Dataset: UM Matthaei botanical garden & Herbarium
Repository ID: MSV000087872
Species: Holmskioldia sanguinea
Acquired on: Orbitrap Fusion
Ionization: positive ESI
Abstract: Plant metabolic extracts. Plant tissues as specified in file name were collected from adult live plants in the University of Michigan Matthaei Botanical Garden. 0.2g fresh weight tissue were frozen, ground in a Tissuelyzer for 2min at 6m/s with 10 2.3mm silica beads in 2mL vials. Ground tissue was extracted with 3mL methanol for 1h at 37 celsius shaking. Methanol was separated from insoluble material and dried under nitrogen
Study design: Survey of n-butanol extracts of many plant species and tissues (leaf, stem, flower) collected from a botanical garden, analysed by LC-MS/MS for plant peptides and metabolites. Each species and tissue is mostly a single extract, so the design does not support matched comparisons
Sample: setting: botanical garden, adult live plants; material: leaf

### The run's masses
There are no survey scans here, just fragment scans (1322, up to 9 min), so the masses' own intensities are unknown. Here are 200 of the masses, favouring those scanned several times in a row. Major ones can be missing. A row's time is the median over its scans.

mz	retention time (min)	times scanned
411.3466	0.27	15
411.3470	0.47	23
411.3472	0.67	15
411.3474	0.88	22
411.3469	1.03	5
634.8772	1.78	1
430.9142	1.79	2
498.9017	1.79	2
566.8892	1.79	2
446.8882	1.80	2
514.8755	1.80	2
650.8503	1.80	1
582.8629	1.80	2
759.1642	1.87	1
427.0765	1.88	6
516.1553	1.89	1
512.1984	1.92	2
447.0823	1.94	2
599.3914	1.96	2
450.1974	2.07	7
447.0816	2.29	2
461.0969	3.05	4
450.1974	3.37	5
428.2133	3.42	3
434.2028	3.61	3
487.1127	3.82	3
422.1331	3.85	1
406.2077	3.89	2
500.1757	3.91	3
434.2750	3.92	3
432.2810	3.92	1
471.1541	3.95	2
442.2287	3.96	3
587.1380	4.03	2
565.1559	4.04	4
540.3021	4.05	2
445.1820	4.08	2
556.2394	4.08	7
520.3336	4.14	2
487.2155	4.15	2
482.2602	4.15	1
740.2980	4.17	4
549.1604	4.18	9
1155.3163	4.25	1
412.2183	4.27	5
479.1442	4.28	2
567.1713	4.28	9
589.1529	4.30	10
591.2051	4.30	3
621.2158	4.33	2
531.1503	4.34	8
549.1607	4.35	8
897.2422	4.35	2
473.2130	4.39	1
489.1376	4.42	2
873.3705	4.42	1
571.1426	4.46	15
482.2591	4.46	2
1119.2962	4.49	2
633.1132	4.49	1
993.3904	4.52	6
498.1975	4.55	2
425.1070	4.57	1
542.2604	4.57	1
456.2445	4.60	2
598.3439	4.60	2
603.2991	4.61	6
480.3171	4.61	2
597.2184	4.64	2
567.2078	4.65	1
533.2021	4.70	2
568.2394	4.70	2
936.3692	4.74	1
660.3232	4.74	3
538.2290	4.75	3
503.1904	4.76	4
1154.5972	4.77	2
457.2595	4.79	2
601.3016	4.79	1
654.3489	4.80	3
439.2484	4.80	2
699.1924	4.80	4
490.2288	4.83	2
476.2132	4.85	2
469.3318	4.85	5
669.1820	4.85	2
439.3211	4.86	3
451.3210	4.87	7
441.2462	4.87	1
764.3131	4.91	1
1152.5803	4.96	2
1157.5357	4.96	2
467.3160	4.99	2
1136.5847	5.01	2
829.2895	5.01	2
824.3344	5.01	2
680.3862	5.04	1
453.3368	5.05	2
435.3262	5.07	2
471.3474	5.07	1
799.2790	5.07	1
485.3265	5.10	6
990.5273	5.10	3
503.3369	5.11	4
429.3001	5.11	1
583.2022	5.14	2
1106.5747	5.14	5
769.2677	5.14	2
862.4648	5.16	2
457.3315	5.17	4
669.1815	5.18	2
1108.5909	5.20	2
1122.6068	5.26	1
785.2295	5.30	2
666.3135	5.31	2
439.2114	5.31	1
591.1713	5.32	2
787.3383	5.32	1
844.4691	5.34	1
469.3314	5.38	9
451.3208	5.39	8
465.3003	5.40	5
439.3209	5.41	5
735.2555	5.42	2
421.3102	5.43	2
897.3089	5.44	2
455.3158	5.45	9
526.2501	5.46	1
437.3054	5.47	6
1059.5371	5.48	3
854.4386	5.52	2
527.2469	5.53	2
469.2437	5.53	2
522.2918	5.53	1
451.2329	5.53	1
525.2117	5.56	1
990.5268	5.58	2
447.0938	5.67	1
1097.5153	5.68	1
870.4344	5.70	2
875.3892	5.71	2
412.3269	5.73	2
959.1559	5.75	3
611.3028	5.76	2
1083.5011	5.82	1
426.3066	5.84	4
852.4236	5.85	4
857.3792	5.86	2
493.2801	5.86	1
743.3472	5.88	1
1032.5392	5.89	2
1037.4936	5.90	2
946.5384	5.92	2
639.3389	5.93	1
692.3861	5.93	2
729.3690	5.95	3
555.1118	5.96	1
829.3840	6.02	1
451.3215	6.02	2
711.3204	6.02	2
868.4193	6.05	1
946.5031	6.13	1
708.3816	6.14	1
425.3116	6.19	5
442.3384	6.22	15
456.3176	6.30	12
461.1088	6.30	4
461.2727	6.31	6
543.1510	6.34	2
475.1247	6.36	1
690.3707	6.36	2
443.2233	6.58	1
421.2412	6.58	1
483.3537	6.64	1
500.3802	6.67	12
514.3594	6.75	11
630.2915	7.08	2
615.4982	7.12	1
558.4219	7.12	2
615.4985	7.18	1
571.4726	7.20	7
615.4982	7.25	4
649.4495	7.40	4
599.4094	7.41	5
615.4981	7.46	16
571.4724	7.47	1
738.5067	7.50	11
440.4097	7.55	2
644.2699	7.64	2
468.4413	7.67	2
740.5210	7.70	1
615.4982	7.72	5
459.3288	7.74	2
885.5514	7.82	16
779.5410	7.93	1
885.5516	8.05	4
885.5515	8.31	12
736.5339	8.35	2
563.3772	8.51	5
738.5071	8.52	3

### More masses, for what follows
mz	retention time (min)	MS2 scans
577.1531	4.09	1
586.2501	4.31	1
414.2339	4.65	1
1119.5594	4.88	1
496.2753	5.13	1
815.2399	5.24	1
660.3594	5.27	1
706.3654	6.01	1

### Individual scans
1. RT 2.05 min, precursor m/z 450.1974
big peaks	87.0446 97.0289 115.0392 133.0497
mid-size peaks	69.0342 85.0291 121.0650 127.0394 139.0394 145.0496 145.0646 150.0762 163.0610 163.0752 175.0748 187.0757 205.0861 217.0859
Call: [M+NH4]+ of C19H28O11: osmanthuside H, OCC1(O)COC(OCC2OC(OCCc3ccc(O)cc3)C(O)C(O)C2O)C1O, or an isomer much like it.
Fragment ions: 69.0342 C4H5O+; 85.0291 C4H5O2+; 87.0446 C4H7O2+; 97.0289 C5H5O2+; 115.0392 C5H7O3+; 121.0650 C8H9O+; 127.0394 C6H7O3+; 133.0497 C5H9O4+; 139.0394 C7H7O3+; 145.0496 C6H9O4+; 145.0646 C10H9O+; 150.0762 C5H12NO4+; 163.0610 C6H11O5+; 163.0752 C10H11O2+; 175.0748 C11H11O2+; 187.0757 C12H11O2+; 205.0861 C12H13O3+; 217.0859 C13H13O3+

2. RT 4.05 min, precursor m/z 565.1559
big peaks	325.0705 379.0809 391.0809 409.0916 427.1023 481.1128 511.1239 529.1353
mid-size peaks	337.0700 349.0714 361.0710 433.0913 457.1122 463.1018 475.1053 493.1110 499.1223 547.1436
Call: Neutral formula C26H28O14 ([M+H]+); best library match Isoschaftoside, SMILES O=c1cc(-c2ccc(O)cc2)oc2c(C3OC(CO)C(O)C(O)C3O)c(O)c(C3OCC(O)C(O)C3O)c(O)c12. Alternative with the same formula: Schaftoside (O=c1cc(-c2ccc(O)cc2)oc2c(C3OCC(O)C(O)C3O)c(O)c(C3OC(CO)C(O)C(O)C3O)c(O)c12).
Fragment ions: 325.0705 C18H13O6+; 427.1023 C22H19O9+; 433.0913 C24H17O8+; 457.1122 C23H21O10+; 463.1018 C25H19O9+; 481.1128 C25H21O10+; 511.1239 C26H23O11+ loss of 3 H2O; 529.1353 C26H25O12+ loss of 2 H2O

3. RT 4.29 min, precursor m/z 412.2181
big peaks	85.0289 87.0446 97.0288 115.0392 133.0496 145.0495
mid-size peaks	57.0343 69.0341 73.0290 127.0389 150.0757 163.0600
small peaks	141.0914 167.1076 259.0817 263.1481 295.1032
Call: [M+NH4]+ of C17H30O10; a weak lead is CC(C)=CCCOC1OC(COC2OCC(O)(CO)C2O)C(O)C(O)C1O or something close to it.
Fragment ions: 57.0343 C3H5O+; 69.0341 C4H5O+; 73.0290 C3H5O2+; 85.0289 C4H5O2+; 87.0446 C4H7O2+; 97.0288 C5H5O2+; 115.0392 C5H7O3+; 127.0389 C6H7O3+; 133.0496 C5H9O4+; 141.0914 C8H13O2+; 145.0495 C6H9O4+; 150.0757 C5H12NO4+; 163.0600 C6H11O5+; 167.1076 C10H15O2+; 295.1032 C11H19O9+

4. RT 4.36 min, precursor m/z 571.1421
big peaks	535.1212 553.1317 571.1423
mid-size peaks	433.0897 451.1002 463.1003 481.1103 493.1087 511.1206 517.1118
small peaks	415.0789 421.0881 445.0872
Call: C26H28O13, [M+Na]+: Chrysin 6-C-glucoside 8-C-arabinoside or an isomer (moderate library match). O=c1cc(-c2ccccc2)oc2c(C3OCC(O)C(O)C3O)c(O)c(C3OC(CO)C(O)C(O)C3O)c(O)c12.
Fragment ions: 433.0897 C22H18NaO8+; 451.1002 C22H20NaO9+; 463.1003 C23H20NaO9+; 481.1103 C23H22NaO10+ loss of C3H6O3; 511.1206 C24H24NaO11+ loss of C2H4O2; 553.1317 C26H26NaO12+ loss of H2O; 571.1423 C26H28NaO13+ (precursor)

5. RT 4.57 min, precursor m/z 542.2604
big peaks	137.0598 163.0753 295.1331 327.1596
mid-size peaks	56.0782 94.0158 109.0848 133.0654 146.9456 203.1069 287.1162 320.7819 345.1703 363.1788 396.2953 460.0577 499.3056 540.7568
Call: [M+NH4]+ of C26H36O11; a weak lead is Secoisolariciresinol monoglucoside, COc1cc(CC(CO)C(COC2OC(CO)C(O)C(O)C2O)Cc2ccc(O)c(OC)c2)ccc1O or something close to it.
Fragment ions: 133.0654 C9H9O+; 137.0598 C8H9O2+; 163.0753 C10H11O2+; 203.1069 C13H15O2+; 295.1331 C19H19O3+; 345.1703 C20H25O5+

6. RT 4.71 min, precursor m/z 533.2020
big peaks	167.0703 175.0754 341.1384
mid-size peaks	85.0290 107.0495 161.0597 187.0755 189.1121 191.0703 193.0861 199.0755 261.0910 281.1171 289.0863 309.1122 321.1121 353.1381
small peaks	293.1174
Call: [M+H-H2O]+ of C27H34O12; a weak lead is COc1cc(C2Oc3c(OC)cc(C=CCO)cc3C2COC2OC(CO)C(O)C(O)C2O)cc(OC)c1O or something close to it.
Fragment ions: 85.0290 C4H5O2+; 107.0495 C7H7O+; 161.0597 C10H9O2+; 167.0703 C9H11O3+; 175.0754 C11H11O2+; 187.0755 C12H11O2+; 189.1121 C9H17O4+; 191.0703 C11H11O3+; 193.0861 C11H13O3+; 199.0755 C13H11O2+; 261.0910 C18H13O2+; 281.1171 C18H17O3+; 289.0863 C19H13O3+; 293.1174 C19H17O3+; 309.1122 C19H17O4+; 321.1121 C20H17O4+; 341.1384 C20H21O5+; 353.1381 C21H21O5+

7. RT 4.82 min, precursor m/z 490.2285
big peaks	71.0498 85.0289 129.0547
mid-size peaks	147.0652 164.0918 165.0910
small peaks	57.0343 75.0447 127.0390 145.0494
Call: [M+NH4]+ of C22H32O11; a weak lead is Eugenol rutinoside, C=CCc1ccc(OC2OC(COC3OC(C)C(O)C(O)C3O)C(O)C(O)C2O)c(OC)c1 or something close to it.
Fragment ions: 57.0343 C3H5O+; 71.0498 C4H7O+; 75.0447 C3H7O2+; 85.0289 C4H5O2+; 127.0390 C6H7O3+; 129.0547 C6H9O3+; 145.0494 C6H9O4+; 147.0652 C6H11O4+; 164.0918 C6H14NO4+; 165.0910 C10H13O2+
Possible structures for C22H32O11 [M+NH4]+ (probability): Eugenol rutinoside, C=CCc1ccc(OC2OC(COC3OC(C)C(O)C(O)C3O)C(O)C(O)C2O)c(OC)c1: 35%; other: 65%

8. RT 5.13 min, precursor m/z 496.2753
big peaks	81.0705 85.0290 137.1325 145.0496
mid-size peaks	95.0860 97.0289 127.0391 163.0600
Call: [M+NH4]+ of C22H38O11; a weak lead is Jasminoside N, CC(C)=CCCC(C)=CCOC1OC(COC2OC(CO)C(O)C(O)C2O)C(O)C(O)C1O or something close to it. Likely class: Prenol lipids.
Fragment ions: 81.0705 C6H9+; 85.0290 C4H5O2+; 95.0860 C7H11+; 97.0289 C5H5O2+; 127.0391 C6H7O3+; 137.1325 C10H17+; 145.0496 C6H9O4+; 163.0600 C6H11O5+
Possible structures for C22H38O11 [M+NH4]+ (probability): Jasminoside N, CC(C)=CCCC(C)=CCOC1OC(COC2OC(CO)C(O)C(O)C2O)C(O)C(O)C1O: 12%; C=CC(C)(CCC=C(C)C)OC1OC(CO)C(OC2OC(CO)C(O)C(O)C2O)C(O)C1O: 9%; CC(C)=CCCC(C)=CCOC1OC(CO)C(OC2OC(CO)C(O)C(O)C2O)C(O)C1O: 6%; C=CC(C)(CCC=C(C)C)OC1OC(COC2OC(CO)C(O)C(O)C2O)C(O)C(O)C1O (in silico): 3%; other: 70%

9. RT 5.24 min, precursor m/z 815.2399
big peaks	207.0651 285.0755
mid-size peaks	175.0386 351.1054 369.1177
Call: [M+H]+ of C39H42O19; a weak lead is Spinosin 6'''-(E)-sinapoyl ester, COc1cc(C=CC(=O)OCC2OC(OC3C(c4c(OC)cc5oc(-c6ccc(O)cc6)cc(=O)c5c4O)OC(CO)C(O)C3O)C(O)C(O)C2O)cc(OC)c1O or something close to it.
Fragment ions: 175.0386 C10H7O3+; 207.0651 C11H11O4+; 285.0755 C16H13O5+; 369.1177 C17H21O9+
Possible structures for C39H42O19 [M+H]+ (probability): Spinosin 6'''-(E)-sinapoyl ester, COc1cc(C=CC(=O)OCC2OC(OC3C(c4c(OC)cc5oc(-c6ccc(O)cc6)cc(=O)c5c4O)OC(CO)C(O)C3O)C(O)C(O)C2O)cc(OC)c1O: 34%; other: 66%

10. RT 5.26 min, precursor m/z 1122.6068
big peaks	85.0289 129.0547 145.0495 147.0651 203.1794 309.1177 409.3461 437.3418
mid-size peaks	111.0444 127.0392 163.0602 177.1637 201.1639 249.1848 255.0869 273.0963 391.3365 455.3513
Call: [M+NH4]+ of C54H88O23; a weak lead is CC1OC(OC2C(CO)OC(OC3CCC4(C)C(CCC5(C)C4CC=C4C6CC(C)(C)CCC6(C(=O)OC6OC(COC7OC(CO)C(O)C(O)C7O)C(O)C(O)C6O)CCC45C)C3(C)CO)C(O)C2O)C(O)C(O)C1O or something close to it.
Fragment ions: 85.0289 C4H5O2+; 111.0444 C6H7O2+; 127.0392 C6H7O3+; 129.0547 C6H9O3+; 145.0495 C6H9O4+; 147.0651 C6H11O4+; 163.0602 C6H11O5+; 177.1637 C13H21+; 201.1639 C15H21+; 203.1794 C15H23+; 249.1848 C16H25O2+; 255.0869 C12H15O6+; 309.1177 C12H21O9+; 391.3365 C29H43+; 409.3461 C29H45O+; 437.3418 C30H45O2+; 455.3513 C30H47O3+

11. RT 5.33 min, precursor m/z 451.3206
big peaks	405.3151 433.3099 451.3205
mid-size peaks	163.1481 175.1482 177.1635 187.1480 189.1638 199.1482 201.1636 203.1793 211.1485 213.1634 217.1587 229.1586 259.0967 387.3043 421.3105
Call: Formula C30H42O3, ion [M+H]+. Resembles Dysolenticin B (CC(C)=CC1C=C(C2CCC3(C)C4=CCC5C(C)(C)C(=O)CCC5(C)C4CCC23C)C(=O)O1) but not peak for peak; possibly an isomer.
Fragment ions: 163.1481 C12H19+; 175.1482 C13H19+; 177.1635 C13H21+; 187.1480 C14H19+; 189.1638 C14H21+; 199.1482 C15H19+; 201.1636 C15H21+; 203.1793 C15H23+; 211.1485 C16H19+; 213.1634 C16H21+; 217.1587 C15H21O+; 229.1586 C16H21O+; 387.3043 C29H39+ loss of CH2O2 + H2O; 405.3151 C29H41O+ loss of CH2O2; 433.3099 C30H41O2+ loss of H2O; 451.3205 C30H43O3+ (precursor)

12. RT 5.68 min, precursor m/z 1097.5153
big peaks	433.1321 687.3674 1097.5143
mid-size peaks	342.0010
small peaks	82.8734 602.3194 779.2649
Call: [M+Na]+ of C52H82O23; a weak lead is 3-Glu-28-Xyl(1-4)Rha(1-2)Ara Medicagenic acid (NMR), CC1OC(OC2C(OC(=O)C34CCC(C)(C)CC3C3=CCC5C6(C)CC(O)C(OC7OC(CO)C(O)C(O)C7O)C(C)(C(=O)O)C6CCC5(C)C3(C)CC4)OCC(O)C2O)C(O)C(O)C1OC1OCC(O)C(O)C1O or something close to it.
Fragment ions: 433.1321 C16H26NaO12+; 779.2649 C33H47O21+; 1097.5143 C52H82NaO23+ (precursor)

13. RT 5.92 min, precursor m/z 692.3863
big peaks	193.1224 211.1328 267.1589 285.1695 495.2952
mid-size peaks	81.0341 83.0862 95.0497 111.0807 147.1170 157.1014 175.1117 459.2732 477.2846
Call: Probably MGDG 24:4;O4, C33H54O14, as [M+NH4]+.
Fragment ions: 81.0341 C5H5O+; 83.0862 C6H11+; 95.0497 C6H7O+; 111.0807 C7H11O+; 147.1170 C11H15+; 157.1014 C12H13+; 175.1117 C12H15O+; 193.1224 C12H17O2+; 211.1328 C12H19O3+; 267.1589 C15H23O4+; 285.1695 C15H25O5+; 495.2952 C27H43O8+

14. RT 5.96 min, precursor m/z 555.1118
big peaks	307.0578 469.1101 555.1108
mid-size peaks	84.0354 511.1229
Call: Likely Biochanin A 7-(6-malonylglucoside), COc1ccc(-c2coc3cc(OC4OC(COC(=O)CC(=O)O)C(O)C(O)C4O)cc(O)c3c2=O)cc1 or a close isomer (C25H24O13, [M+Na]+).
Fragment ions: 307.0578 C16H12NaO5+; 469.1101 C22H22NaO10+ loss of C3H2O3; 511.1229 C24H24NaO11+ loss of CO2; 555.1108 C25H24NaO13+ (precursor)
Possible structures for C25H24O13 [M+Na]+ (probability): Biochanin A 7-(6-malonylglucoside), COc1ccc(-c2coc3cc(OC4OC(COC(=O)CC(=O)O)C(O)C(O)C4O)cc(O)c3c2=O)cc1: 11%; COc1ccc(-c2cc(=O)c3c(O)cc(OC4OC(COC(=O)CC(=O)O)C(O)C(O)C4O)cc3o2)cc1: 7%; other: 82%

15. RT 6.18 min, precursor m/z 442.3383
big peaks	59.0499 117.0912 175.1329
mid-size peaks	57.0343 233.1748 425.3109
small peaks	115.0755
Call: Likely PPG (7), CC(O)COC(C)COC(C)COC(C)COC(C)COC(C)COC(C)CO (C21H44O8, [M+NH4]+). Likely class: Organooxygen compounds.
Fragment ions: 57.0343 C3H5O+; 59.0499 C3H7O+; 115.0755 C6H11O2+; 117.0912 C6H13O2+; 175.1329 C9H19O3+; 233.1748 C12H25O4+; 425.3109 C21H45O8+ loss of NH3
Possible structures for C21H44O8 [M+NH4]+ (probability): PPG (7), CC(O)COC(C)COC(C)COC(C)COC(C)COC(C)COC(C)CO: 86%; CC(O)COCC(C)OCC(C)OCC(C)OCC(C)OCC(C)OCC(C)O: 3%; other: 11%

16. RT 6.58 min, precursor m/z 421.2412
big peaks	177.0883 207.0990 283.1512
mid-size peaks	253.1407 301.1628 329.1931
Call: Likely COCOCN(COC)c1nc(N(COC)COC)nc(N(COC)COC)n1 (C16H32N6O7, [M+H]+). Likely class: Organonitrogen compounds.
Fragment ions: 253.1407 C9H21N2O6+; 283.1512 C10H23N2O7+; 301.1628 C11H21N6O4+; 329.1931 C13H25N6O4+ loss of C3H8O3
Possible structures for C16H32N6O7 [M+H]+ (probability): COCOCN(COC)c1nc(N(COC)COC)nc(N(COC)COC)n1: 75%; other: 25%

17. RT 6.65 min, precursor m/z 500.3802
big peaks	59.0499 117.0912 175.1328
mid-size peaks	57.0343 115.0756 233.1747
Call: Likely PPG (8), CC(O)COC(C)COC(C)COC(C)COC(C)COC(C)COC(C)COC(C)CO (C24H50O9, [M+NH4]+).
Fragment ions: 57.0343 C3H5O+; 59.0499 C3H7O+; 115.0756 C6H11O2+; 117.0912 C6H13O2+; 175.1328 C9H19O3+; 233.1747 C12H25O4+
Possible structures for C24H50O9 [M+NH4]+ (probability): PPG (8), CC(O)COC(C)COC(C)COC(C)COC(C)COC(C)COC(C)COC(C)CO: 72%; CC(O)COC(C)COC(C)COC(C)COCC(C)OCC(C)OCC(C)OCC(C)O: 6%; other: 22%

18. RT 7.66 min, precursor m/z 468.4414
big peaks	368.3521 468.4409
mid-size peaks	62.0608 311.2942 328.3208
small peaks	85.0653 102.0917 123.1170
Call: Likely CCCCCCCCCCCCCCCCCC(=O)OCCN1C(C)(C)CC(O)CC1(C)C or a close isomer (C29H57NO3, [M+H]+).
Fragment ions: 62.0608 C2H8NO+; 85.0653 C5H9O+; 102.0917 C5H12NO+; 123.1170 C9H15+; 311.2942 C20H39O2+; 328.3208 C20H42NO2+; 368.3521 C23H46NO2+; 468.4409 C29H58NO3+ (precursor)

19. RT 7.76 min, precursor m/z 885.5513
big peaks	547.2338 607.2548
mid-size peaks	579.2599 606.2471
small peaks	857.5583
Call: [M+H]+ of C55H72N4O6; a weak lead is Pheophytin-b, C=Cc1c(C)c2cc3nc(c4c5[nH]c(cc6nc(cc1[nH]2)C(C=O)=C6CC)c(C)c5C(=O)C4C(=O)OC)C(CCC(=O)OCC=C(C)CCCC(C)CCCC(C)CCCC(C)C)C3C or something close to it. Likely class: Tetrapyrroles and derivatives.
Fragment ions: 547.2338 C33H31N4O4+; 579.2599 C34H35N4O5+; 606.2471 C35H34N4O6+•; 607.2548 C35H35N4O6+; 857.5583 C54H73N4O5+ loss of CO

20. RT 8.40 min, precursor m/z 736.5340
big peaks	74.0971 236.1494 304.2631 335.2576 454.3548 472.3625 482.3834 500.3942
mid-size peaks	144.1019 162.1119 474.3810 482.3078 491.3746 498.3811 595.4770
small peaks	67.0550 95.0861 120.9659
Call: A weak lead: HexCer 34:2;O3, C40H75NO9, [M+Na]+. Another ion of the same compound would help confirm this.
Fragment ions: 67.0550 C5H7+; 74.0971 C4H12N+; 95.0861 C7H11+; 144.1019 C7H14NO2+; 162.1119 C7H16NO3+; 236.1494 C10H22NO5+; 304.2631 C20H34NO+; 335.2576 C21H35O3+; 454.3548 C26H48NO5+; 472.3625 C24H51NNaO6+; 474.3810 C26H52NO6+; 491.3746 C30H51O5+; 498.3811 C28H52NO6+; 595.4770 C32H67O9+

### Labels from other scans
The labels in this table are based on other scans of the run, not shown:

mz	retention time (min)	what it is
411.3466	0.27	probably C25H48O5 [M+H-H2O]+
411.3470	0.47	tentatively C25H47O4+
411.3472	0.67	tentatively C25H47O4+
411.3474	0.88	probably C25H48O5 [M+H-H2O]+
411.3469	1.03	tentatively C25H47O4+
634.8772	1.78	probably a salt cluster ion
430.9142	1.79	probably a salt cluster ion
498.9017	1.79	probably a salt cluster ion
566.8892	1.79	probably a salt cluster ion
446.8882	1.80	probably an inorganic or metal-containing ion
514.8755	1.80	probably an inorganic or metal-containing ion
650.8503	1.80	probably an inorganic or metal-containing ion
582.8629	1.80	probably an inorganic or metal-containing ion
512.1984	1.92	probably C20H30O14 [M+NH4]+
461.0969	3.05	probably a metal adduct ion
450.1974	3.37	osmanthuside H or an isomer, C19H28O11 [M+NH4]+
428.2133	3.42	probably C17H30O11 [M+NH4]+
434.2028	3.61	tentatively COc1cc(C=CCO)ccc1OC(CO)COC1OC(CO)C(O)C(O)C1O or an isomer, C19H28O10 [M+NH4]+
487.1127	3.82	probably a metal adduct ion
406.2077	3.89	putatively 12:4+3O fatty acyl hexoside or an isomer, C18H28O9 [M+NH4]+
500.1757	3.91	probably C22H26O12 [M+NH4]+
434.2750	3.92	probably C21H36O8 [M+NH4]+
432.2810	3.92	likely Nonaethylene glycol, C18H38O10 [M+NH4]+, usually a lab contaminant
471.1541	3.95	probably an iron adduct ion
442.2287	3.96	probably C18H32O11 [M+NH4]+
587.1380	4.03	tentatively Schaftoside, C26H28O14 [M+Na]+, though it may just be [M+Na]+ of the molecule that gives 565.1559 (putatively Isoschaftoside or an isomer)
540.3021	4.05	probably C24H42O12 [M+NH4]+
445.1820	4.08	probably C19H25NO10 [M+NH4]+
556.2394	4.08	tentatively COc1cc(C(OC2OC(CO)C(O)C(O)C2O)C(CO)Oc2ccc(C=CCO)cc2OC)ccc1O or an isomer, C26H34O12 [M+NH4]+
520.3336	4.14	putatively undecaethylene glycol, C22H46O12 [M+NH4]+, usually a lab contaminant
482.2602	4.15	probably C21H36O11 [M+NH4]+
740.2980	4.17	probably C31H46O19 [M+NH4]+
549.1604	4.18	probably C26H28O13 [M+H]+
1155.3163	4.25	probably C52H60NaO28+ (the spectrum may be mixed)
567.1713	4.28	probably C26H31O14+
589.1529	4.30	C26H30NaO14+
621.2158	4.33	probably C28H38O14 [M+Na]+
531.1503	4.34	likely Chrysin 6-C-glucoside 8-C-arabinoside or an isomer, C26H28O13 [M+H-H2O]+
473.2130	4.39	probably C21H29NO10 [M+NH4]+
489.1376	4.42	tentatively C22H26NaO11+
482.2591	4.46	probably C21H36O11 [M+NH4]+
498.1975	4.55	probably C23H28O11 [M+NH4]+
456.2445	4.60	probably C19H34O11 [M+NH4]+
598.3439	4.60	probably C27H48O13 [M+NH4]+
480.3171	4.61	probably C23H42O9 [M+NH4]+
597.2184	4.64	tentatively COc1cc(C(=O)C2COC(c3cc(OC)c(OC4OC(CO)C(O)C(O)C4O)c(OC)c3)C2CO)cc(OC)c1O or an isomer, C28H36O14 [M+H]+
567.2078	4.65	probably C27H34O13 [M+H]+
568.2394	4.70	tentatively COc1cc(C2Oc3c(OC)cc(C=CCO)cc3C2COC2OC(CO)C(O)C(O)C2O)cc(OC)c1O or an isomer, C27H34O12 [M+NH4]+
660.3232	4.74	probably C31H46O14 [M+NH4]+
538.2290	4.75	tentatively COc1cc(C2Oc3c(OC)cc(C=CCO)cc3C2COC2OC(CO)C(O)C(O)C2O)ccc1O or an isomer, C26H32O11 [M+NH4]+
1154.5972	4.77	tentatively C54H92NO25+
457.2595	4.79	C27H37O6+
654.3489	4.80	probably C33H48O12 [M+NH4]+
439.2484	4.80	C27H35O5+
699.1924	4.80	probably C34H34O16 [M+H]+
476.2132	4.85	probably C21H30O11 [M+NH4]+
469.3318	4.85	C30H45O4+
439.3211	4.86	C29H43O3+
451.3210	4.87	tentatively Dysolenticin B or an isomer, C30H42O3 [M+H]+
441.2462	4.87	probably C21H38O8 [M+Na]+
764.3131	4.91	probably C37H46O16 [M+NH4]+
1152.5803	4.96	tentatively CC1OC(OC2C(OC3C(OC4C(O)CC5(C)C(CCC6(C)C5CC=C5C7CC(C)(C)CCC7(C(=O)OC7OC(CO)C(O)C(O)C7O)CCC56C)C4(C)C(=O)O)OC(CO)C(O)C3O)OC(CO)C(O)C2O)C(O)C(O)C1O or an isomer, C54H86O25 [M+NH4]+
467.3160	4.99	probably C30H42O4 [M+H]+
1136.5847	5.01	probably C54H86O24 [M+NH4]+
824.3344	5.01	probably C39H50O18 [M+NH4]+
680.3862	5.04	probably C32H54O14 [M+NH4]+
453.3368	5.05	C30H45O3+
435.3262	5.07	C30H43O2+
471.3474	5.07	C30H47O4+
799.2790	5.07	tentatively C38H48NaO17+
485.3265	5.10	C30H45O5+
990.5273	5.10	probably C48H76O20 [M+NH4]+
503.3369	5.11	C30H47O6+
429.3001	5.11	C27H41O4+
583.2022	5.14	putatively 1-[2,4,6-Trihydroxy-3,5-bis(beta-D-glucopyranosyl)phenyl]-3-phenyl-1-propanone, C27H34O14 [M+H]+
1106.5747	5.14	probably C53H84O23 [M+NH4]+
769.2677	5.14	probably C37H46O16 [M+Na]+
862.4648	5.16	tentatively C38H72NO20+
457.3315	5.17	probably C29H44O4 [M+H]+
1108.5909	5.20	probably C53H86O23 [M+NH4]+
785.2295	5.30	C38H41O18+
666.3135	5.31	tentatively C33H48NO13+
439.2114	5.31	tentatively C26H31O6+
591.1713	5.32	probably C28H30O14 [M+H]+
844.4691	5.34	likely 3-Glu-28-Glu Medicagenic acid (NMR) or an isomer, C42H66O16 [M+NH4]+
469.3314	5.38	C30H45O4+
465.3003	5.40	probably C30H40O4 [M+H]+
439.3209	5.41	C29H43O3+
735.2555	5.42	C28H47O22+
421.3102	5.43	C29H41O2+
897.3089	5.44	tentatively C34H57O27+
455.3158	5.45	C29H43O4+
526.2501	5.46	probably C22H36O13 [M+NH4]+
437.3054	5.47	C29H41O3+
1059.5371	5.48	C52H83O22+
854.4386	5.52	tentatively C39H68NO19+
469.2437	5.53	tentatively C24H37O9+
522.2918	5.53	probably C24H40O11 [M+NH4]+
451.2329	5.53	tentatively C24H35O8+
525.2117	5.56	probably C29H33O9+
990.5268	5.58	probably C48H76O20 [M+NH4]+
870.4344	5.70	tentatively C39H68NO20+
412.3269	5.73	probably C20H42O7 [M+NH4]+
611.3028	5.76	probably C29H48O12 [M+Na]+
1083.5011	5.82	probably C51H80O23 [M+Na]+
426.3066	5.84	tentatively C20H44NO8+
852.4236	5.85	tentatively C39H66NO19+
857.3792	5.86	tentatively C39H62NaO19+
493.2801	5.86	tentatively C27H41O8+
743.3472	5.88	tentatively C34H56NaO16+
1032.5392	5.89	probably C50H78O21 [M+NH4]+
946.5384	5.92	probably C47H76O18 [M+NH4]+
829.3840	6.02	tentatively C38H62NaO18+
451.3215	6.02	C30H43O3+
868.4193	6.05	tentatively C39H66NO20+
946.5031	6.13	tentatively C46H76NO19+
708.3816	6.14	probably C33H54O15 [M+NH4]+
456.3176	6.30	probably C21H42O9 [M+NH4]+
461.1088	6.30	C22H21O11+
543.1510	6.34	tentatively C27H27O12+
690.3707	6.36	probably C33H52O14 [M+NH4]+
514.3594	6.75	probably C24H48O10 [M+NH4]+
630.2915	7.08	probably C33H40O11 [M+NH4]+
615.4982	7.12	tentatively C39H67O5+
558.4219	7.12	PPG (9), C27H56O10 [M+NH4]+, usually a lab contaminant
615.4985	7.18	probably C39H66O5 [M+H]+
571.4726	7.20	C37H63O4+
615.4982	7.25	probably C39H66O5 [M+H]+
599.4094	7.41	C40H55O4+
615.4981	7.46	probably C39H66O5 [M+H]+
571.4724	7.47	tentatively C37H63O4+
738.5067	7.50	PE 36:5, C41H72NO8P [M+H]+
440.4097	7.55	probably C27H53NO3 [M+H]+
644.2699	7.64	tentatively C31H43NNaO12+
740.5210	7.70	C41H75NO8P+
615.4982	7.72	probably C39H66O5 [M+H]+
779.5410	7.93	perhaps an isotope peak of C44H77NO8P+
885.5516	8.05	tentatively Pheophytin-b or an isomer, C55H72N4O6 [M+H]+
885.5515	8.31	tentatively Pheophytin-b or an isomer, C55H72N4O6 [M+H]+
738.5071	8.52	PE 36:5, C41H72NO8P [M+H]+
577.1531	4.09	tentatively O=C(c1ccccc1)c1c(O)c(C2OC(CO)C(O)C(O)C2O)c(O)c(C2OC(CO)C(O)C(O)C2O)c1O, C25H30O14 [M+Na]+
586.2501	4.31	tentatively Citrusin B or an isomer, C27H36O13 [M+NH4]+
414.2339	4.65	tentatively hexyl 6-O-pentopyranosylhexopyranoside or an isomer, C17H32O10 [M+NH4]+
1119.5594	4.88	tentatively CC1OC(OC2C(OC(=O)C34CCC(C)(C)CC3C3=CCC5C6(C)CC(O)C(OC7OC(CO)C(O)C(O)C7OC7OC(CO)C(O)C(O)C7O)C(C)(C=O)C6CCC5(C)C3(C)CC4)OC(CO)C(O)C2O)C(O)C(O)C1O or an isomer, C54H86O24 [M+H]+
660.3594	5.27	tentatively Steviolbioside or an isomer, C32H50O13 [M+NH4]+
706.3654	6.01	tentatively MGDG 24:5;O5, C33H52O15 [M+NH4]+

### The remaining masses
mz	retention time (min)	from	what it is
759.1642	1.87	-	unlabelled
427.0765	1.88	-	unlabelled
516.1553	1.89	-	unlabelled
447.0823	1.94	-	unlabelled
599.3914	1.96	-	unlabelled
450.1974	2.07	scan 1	osmanthuside H or an isomer, C19H28O11 [M+NH4]+
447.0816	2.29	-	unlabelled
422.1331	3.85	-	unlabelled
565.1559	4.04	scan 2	putatively Isoschaftoside or an isomer, C26H28O14 [M+H]+
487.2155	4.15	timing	probably [M+Na]+ of the molecule that gives 482.2602 (C21H36O11)
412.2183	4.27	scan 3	tentatively CC(C)=CCCOC1OC(COC2OCC(O)(CO)C2O)C(O)C(O)C1O or an isomer, C17H30O10 [M+NH4]+
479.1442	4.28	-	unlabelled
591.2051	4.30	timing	probably [M+Na]+ of the molecule that gives 586.2501 (tentatively Citrusin B or an isomer)
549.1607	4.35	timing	probably [M+H]+ of the molecule that gives 531.1503 (likely Chrysin 6-C-glucoside 8-C-arabinoside or an isomer)
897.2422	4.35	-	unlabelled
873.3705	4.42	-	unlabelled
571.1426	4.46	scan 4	tentatively Chrysin 6-C-glucoside 8-C-arabinoside or an isomer, C26H28O13 [M+Na]+
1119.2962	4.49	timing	probably [2M+Na]+ of the molecule that gives 571.1426 (tentatively Chrysin 6-C-glucoside 8-C-arabinoside or an isomer)
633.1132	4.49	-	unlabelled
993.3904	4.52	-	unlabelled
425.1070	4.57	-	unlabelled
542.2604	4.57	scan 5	tentatively Secoisolariciresinol monoglucoside or an isomer, C26H36O11 [M+NH4]+
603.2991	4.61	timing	probably [M+Na]+ of the molecule that gives 598.3439 (C27H48O13)
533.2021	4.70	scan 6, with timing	probably [M+H-H2O]+ of the molecule that gives 568.2394 (C27H34O12)
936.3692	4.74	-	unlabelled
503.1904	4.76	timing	probably [M+H-H2O]+ of the molecule that gives 538.2290 (C26H32O11)
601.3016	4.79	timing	probably [M+H-2H2O]+ of the molecule that gives 654.3489 (C33H48O12)
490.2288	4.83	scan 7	tentatively Eugenol rutinoside or an isomer, C22H32O11 [M+NH4]+
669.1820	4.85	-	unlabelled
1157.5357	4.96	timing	probably [M+Na]+ of the molecule that gives 1152.5803 (C54H86O25)
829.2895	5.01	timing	probably [M+Na]+ of the molecule that gives 824.3344 (C39H50O18)
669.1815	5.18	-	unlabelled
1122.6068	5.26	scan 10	tentatively CC1OC(OC2C(CO)OC(OC3CCC4(C)C(CCC5(C)C4CC=C4C6CC(C)(C)CCC6(C(=O)OC6OC(COC7OC(CO)C(O)C(O)C7O)C(O)C(O)C6O)CCC45C)C3(C)CO)C(O)C2O)C(O)C(O)C1O or an isomer, C54H88O23 [M+NH4]+
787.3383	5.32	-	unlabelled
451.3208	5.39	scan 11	tentatively Dysolenticin B or an isomer, C30H42O3 [M+H]+
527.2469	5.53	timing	probably [M+Na]+ of the molecule that gives 522.2918 (C24H40O11)
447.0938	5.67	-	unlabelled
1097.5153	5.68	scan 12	tentatively 3-Glu-28-Xyl(1-4)Rha(1-2)Ara Medicagenic acid (NMR) or an isomer, C52H82O23 [M+Na]+
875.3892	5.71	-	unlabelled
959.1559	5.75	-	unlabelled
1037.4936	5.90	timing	probably [M+Na]+ of the molecule that gives 1032.5392 (C50H78O21)
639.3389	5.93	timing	probably [M+H-2H2O]+ of the molecule that gives 692.3861 (likely MGDG 24:4;O4)
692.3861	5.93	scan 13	likely MGDG 24:4;O4, C33H54O14 [M+NH4]+
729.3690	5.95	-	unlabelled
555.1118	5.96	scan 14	likely Biochanin A 7-(6-malonylglucoside) or an isomer, C25H24O13 [M+Na]+
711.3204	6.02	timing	probably [M+Na]+ of the molecule that gives 706.3654 (tentatively MGDG 24:5;O5)
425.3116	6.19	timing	probably [M+H]+ of the molecule that gives 442.3384 (likely PPG (7)), usually a lab contaminant
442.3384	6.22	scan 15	likely PPG (7), C21H44O8 [M+NH4]+, usually a lab contaminant
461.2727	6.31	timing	probably [M+Na]+ of the molecule that gives 456.3176 (C21H42O9)
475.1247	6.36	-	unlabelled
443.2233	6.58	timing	probably [M+Na]+ of the molecule that gives 421.2412 (likely COCOCN(COC)c1nc(N(COC)COC)nc(N(COC)COC)n1), usually a lab contaminant
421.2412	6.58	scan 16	likely COCOCN(COC)c1nc(N(COC)COC)nc(N(COC)COC)n1, C16H32N6O7 [M+H]+, usually a lab contaminant
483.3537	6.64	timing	probably [M+H]+ of the molecule that gives 500.3802 (likely PPG (8)), usually a lab contaminant
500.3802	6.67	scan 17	likely PPG (8), C24H50O9 [M+NH4]+, usually a lab contaminant
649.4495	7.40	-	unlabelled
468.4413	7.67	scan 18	likely CCCCCCCCCCCCCCCCCC(=O)OCCN1C(C)(C)CC(O)CC1(C)C or an isomer, C29H57NO3 [M+H]+, usually a lab contaminant
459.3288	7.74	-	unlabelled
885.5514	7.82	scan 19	tentatively Pheophytin-b or an isomer, C55H72N4O6 [M+H]+
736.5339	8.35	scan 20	tentatively HexCer 34:2;O3, C40H75NO9 [M+Na]+
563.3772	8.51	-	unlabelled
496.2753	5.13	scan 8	tentatively Jasminoside N or an isomer, C22H38O11 [M+NH4]+
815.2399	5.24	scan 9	tentatively Spinosin 6'''-(E)-sinapoyl ester or an isomer, C39H42O19 [M+H]+

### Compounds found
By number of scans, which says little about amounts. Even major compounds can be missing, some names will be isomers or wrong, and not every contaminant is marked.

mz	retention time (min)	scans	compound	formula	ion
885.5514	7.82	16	tentatively Pheophytin-b or an isomer	C55H72N4O6	[M+H]+
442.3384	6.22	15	likely PPG (7), usually a lab contaminant	C21H44O8	[M+NH4]+
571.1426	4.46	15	tentatively Chrysin 6-C-glucoside 8-C-arabinoside or an isomer	C26H28O13	[M+Na]+
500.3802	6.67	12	likely PPG (8), usually a lab contaminant	C24H50O9	[M+NH4]+
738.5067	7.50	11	PE 36:5	C41H72NO8P	[M+H]+
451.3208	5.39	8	tentatively Dysolenticin B or an isomer	C30H42O3	[M+H]+
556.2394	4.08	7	tentatively COc1cc(C(OC2OC(CO)C(O)C(O)C2O)C(CO)Oc2ccc(C=CCO)cc2OC)ccc1O or an isomer	C26H34O12	[M+NH4]+
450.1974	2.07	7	osmanthuside H or an isomer	C19H28O11	[M+NH4]+
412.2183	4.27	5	tentatively CC(C)=CCCOC1OC(COC2OCC(O)(CO)C2O)C(O)C(O)C1O or an isomer	C17H30O10	[M+NH4]+
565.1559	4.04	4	putatively Isoschaftoside or an isomer	C26H28O14	[M+H]+
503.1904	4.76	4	tentatively COc1cc(C2Oc3c(OC)cc(C=CCO)cc3C2COC2OC(CO)C(O)C(O)C2O)ccc1O or an isomer	C26H32O11	probably [M+H-H2O]+
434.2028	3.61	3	tentatively COc1cc(C=CCO)ccc1OC(CO)COC1OC(CO)C(O)C(O)C1O or an isomer	C19H28O10	[M+NH4]+
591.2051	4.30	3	tentatively Citrusin B or an isomer	C27H36O13	probably [M+Na]+
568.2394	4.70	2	tentatively COc1cc(C2Oc3c(OC)cc(C=CCO)cc3C2COC2OC(CO)C(O)C(O)C2O)cc(OC)c1O or an isomer	C27H34O12	[M+NH4]+
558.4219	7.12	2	PPG (9), usually a lab contaminant	C27H56O10	[M+NH4]+
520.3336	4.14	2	putatively undecaethylene glycol, usually a lab contaminant	C22H46O12	[M+NH4]+
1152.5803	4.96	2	tentatively CC1OC(OC2C(OC3C(OC4C(O)CC5(C)C(CCC6(C)C5CC=C5C7CC(C)(C)CCC7(C(=O)OC7OC(CO)C(O)C(O)C7O)CCC56C)C4(C)C(=O)O)OC(CO)C(O)C3O)OC(CO)C(O)C2O)C(O)C(O)C1O or an isomer	C54H86O25	[M+NH4]+
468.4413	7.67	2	likely CCCCCCCCCCCCCCCCCC(=O)OCCN1C(C)(C)CC(O)CC1(C)C or an isomer, usually a lab contaminant	C29H57NO3	[M+H]+
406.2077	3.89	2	putatively 12:4+3O fatty acyl hexoside or an isomer	C18H28O9	[M+NH4]+
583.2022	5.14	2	putatively 1-[2,4,6-Trihydroxy-3,5-bis(beta-D-glucopyranosyl)phenyl]-3-phenyl-1-propanone	C27H34O14	[M+H]+
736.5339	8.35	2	tentatively HexCer 34:2;O3	C40H75NO9	[M+Na]+
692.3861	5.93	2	likely MGDG 24:4;O4	C33H54O14	[M+NH4]+
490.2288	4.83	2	tentatively Eugenol rutinoside or an isomer	C22H32O11	[M+NH4]+
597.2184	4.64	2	tentatively COc1cc(C(=O)C2COC(c3cc(OC)c(OC4OC(CO)C(O)C(O)C4O)c(OC)c3)C2CO)cc(OC)c1O or an isomer	C28H36O14	[M+H]+
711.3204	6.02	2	tentatively MGDG 24:5;O5	C33H52O15	probably [M+Na]+
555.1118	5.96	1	likely Biochanin A 7-(6-malonylglucoside) or an isomer	C25H24O13	[M+Na]+
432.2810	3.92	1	likely Nonaethylene glycol, usually a lab contaminant	C18H38O10	[M+NH4]+
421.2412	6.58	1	likely COCOCN(COC)c1nc(N(COC)COC)nc(N(COC)COC)n1, usually a lab contaminant	C16H32N6O7	[M+H]+
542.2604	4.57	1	tentatively Secoisolariciresinol monoglucoside or an isomer	C26H36O11	[M+NH4]+
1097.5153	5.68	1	tentatively 3-Glu-28-Xyl(1-4)Rha(1-2)Ara Medicagenic acid (NMR) or an isomer	C52H82O23	[M+Na]+
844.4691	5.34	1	likely 3-Glu-28-Glu Medicagenic acid (NMR) or an isomer	C42H66O16	[M+NH4]+
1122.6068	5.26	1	tentatively CC1OC(OC2C(CO)OC(OC3CCC4(C)C(CCC5(C)C4CC=C4C6CC(C)(C)CCC6(C(=O)OC6OC(COC7OC(CO)C(O)C(O)C7O)C(O)C(O)C6O)CCC45C)C3(C)CO)C(O)C2O)C(O)C(O)C1O or an isomer	C54H88O23	[M+NH4]+
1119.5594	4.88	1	tentatively CC1OC(OC2C(OC(=O)C34CCC(C)(C)CC3C3=CCC5C6(C)CC(O)C(OC7OC(CO)C(O)C(O)C7OC7OC(CO)C(O)C(O)C7O)C(C)(C=O)C6CCC5(C)C3(C)CC4)OC(CO)C(O)C2O)C(O)C(O)C1O or an isomer	C54H86O24	[M+H]+
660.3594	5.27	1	tentatively Steviolbioside or an isomer	C32H50O13	[M+NH4]+
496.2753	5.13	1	tentatively Jasminoside N or an isomer	C22H38O11	[M+NH4]+
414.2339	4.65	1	tentatively hexyl 6-O-pentopyranosylhexopyranoside or an isomer	C17H32O10	[M+NH4]+
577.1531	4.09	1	tentatively O=C(c1ccccc1)c1c(O)c(C2OC(CO)C(O)C(O)C2O)c(O)c(C2OC(CO)C(O)C(O)C2O)c1O	C25H30O14	[M+Na]+
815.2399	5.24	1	tentatively Spinosin 6'''-(E)-sinapoyl ester or an isomer	C39H42O19	[M+H]+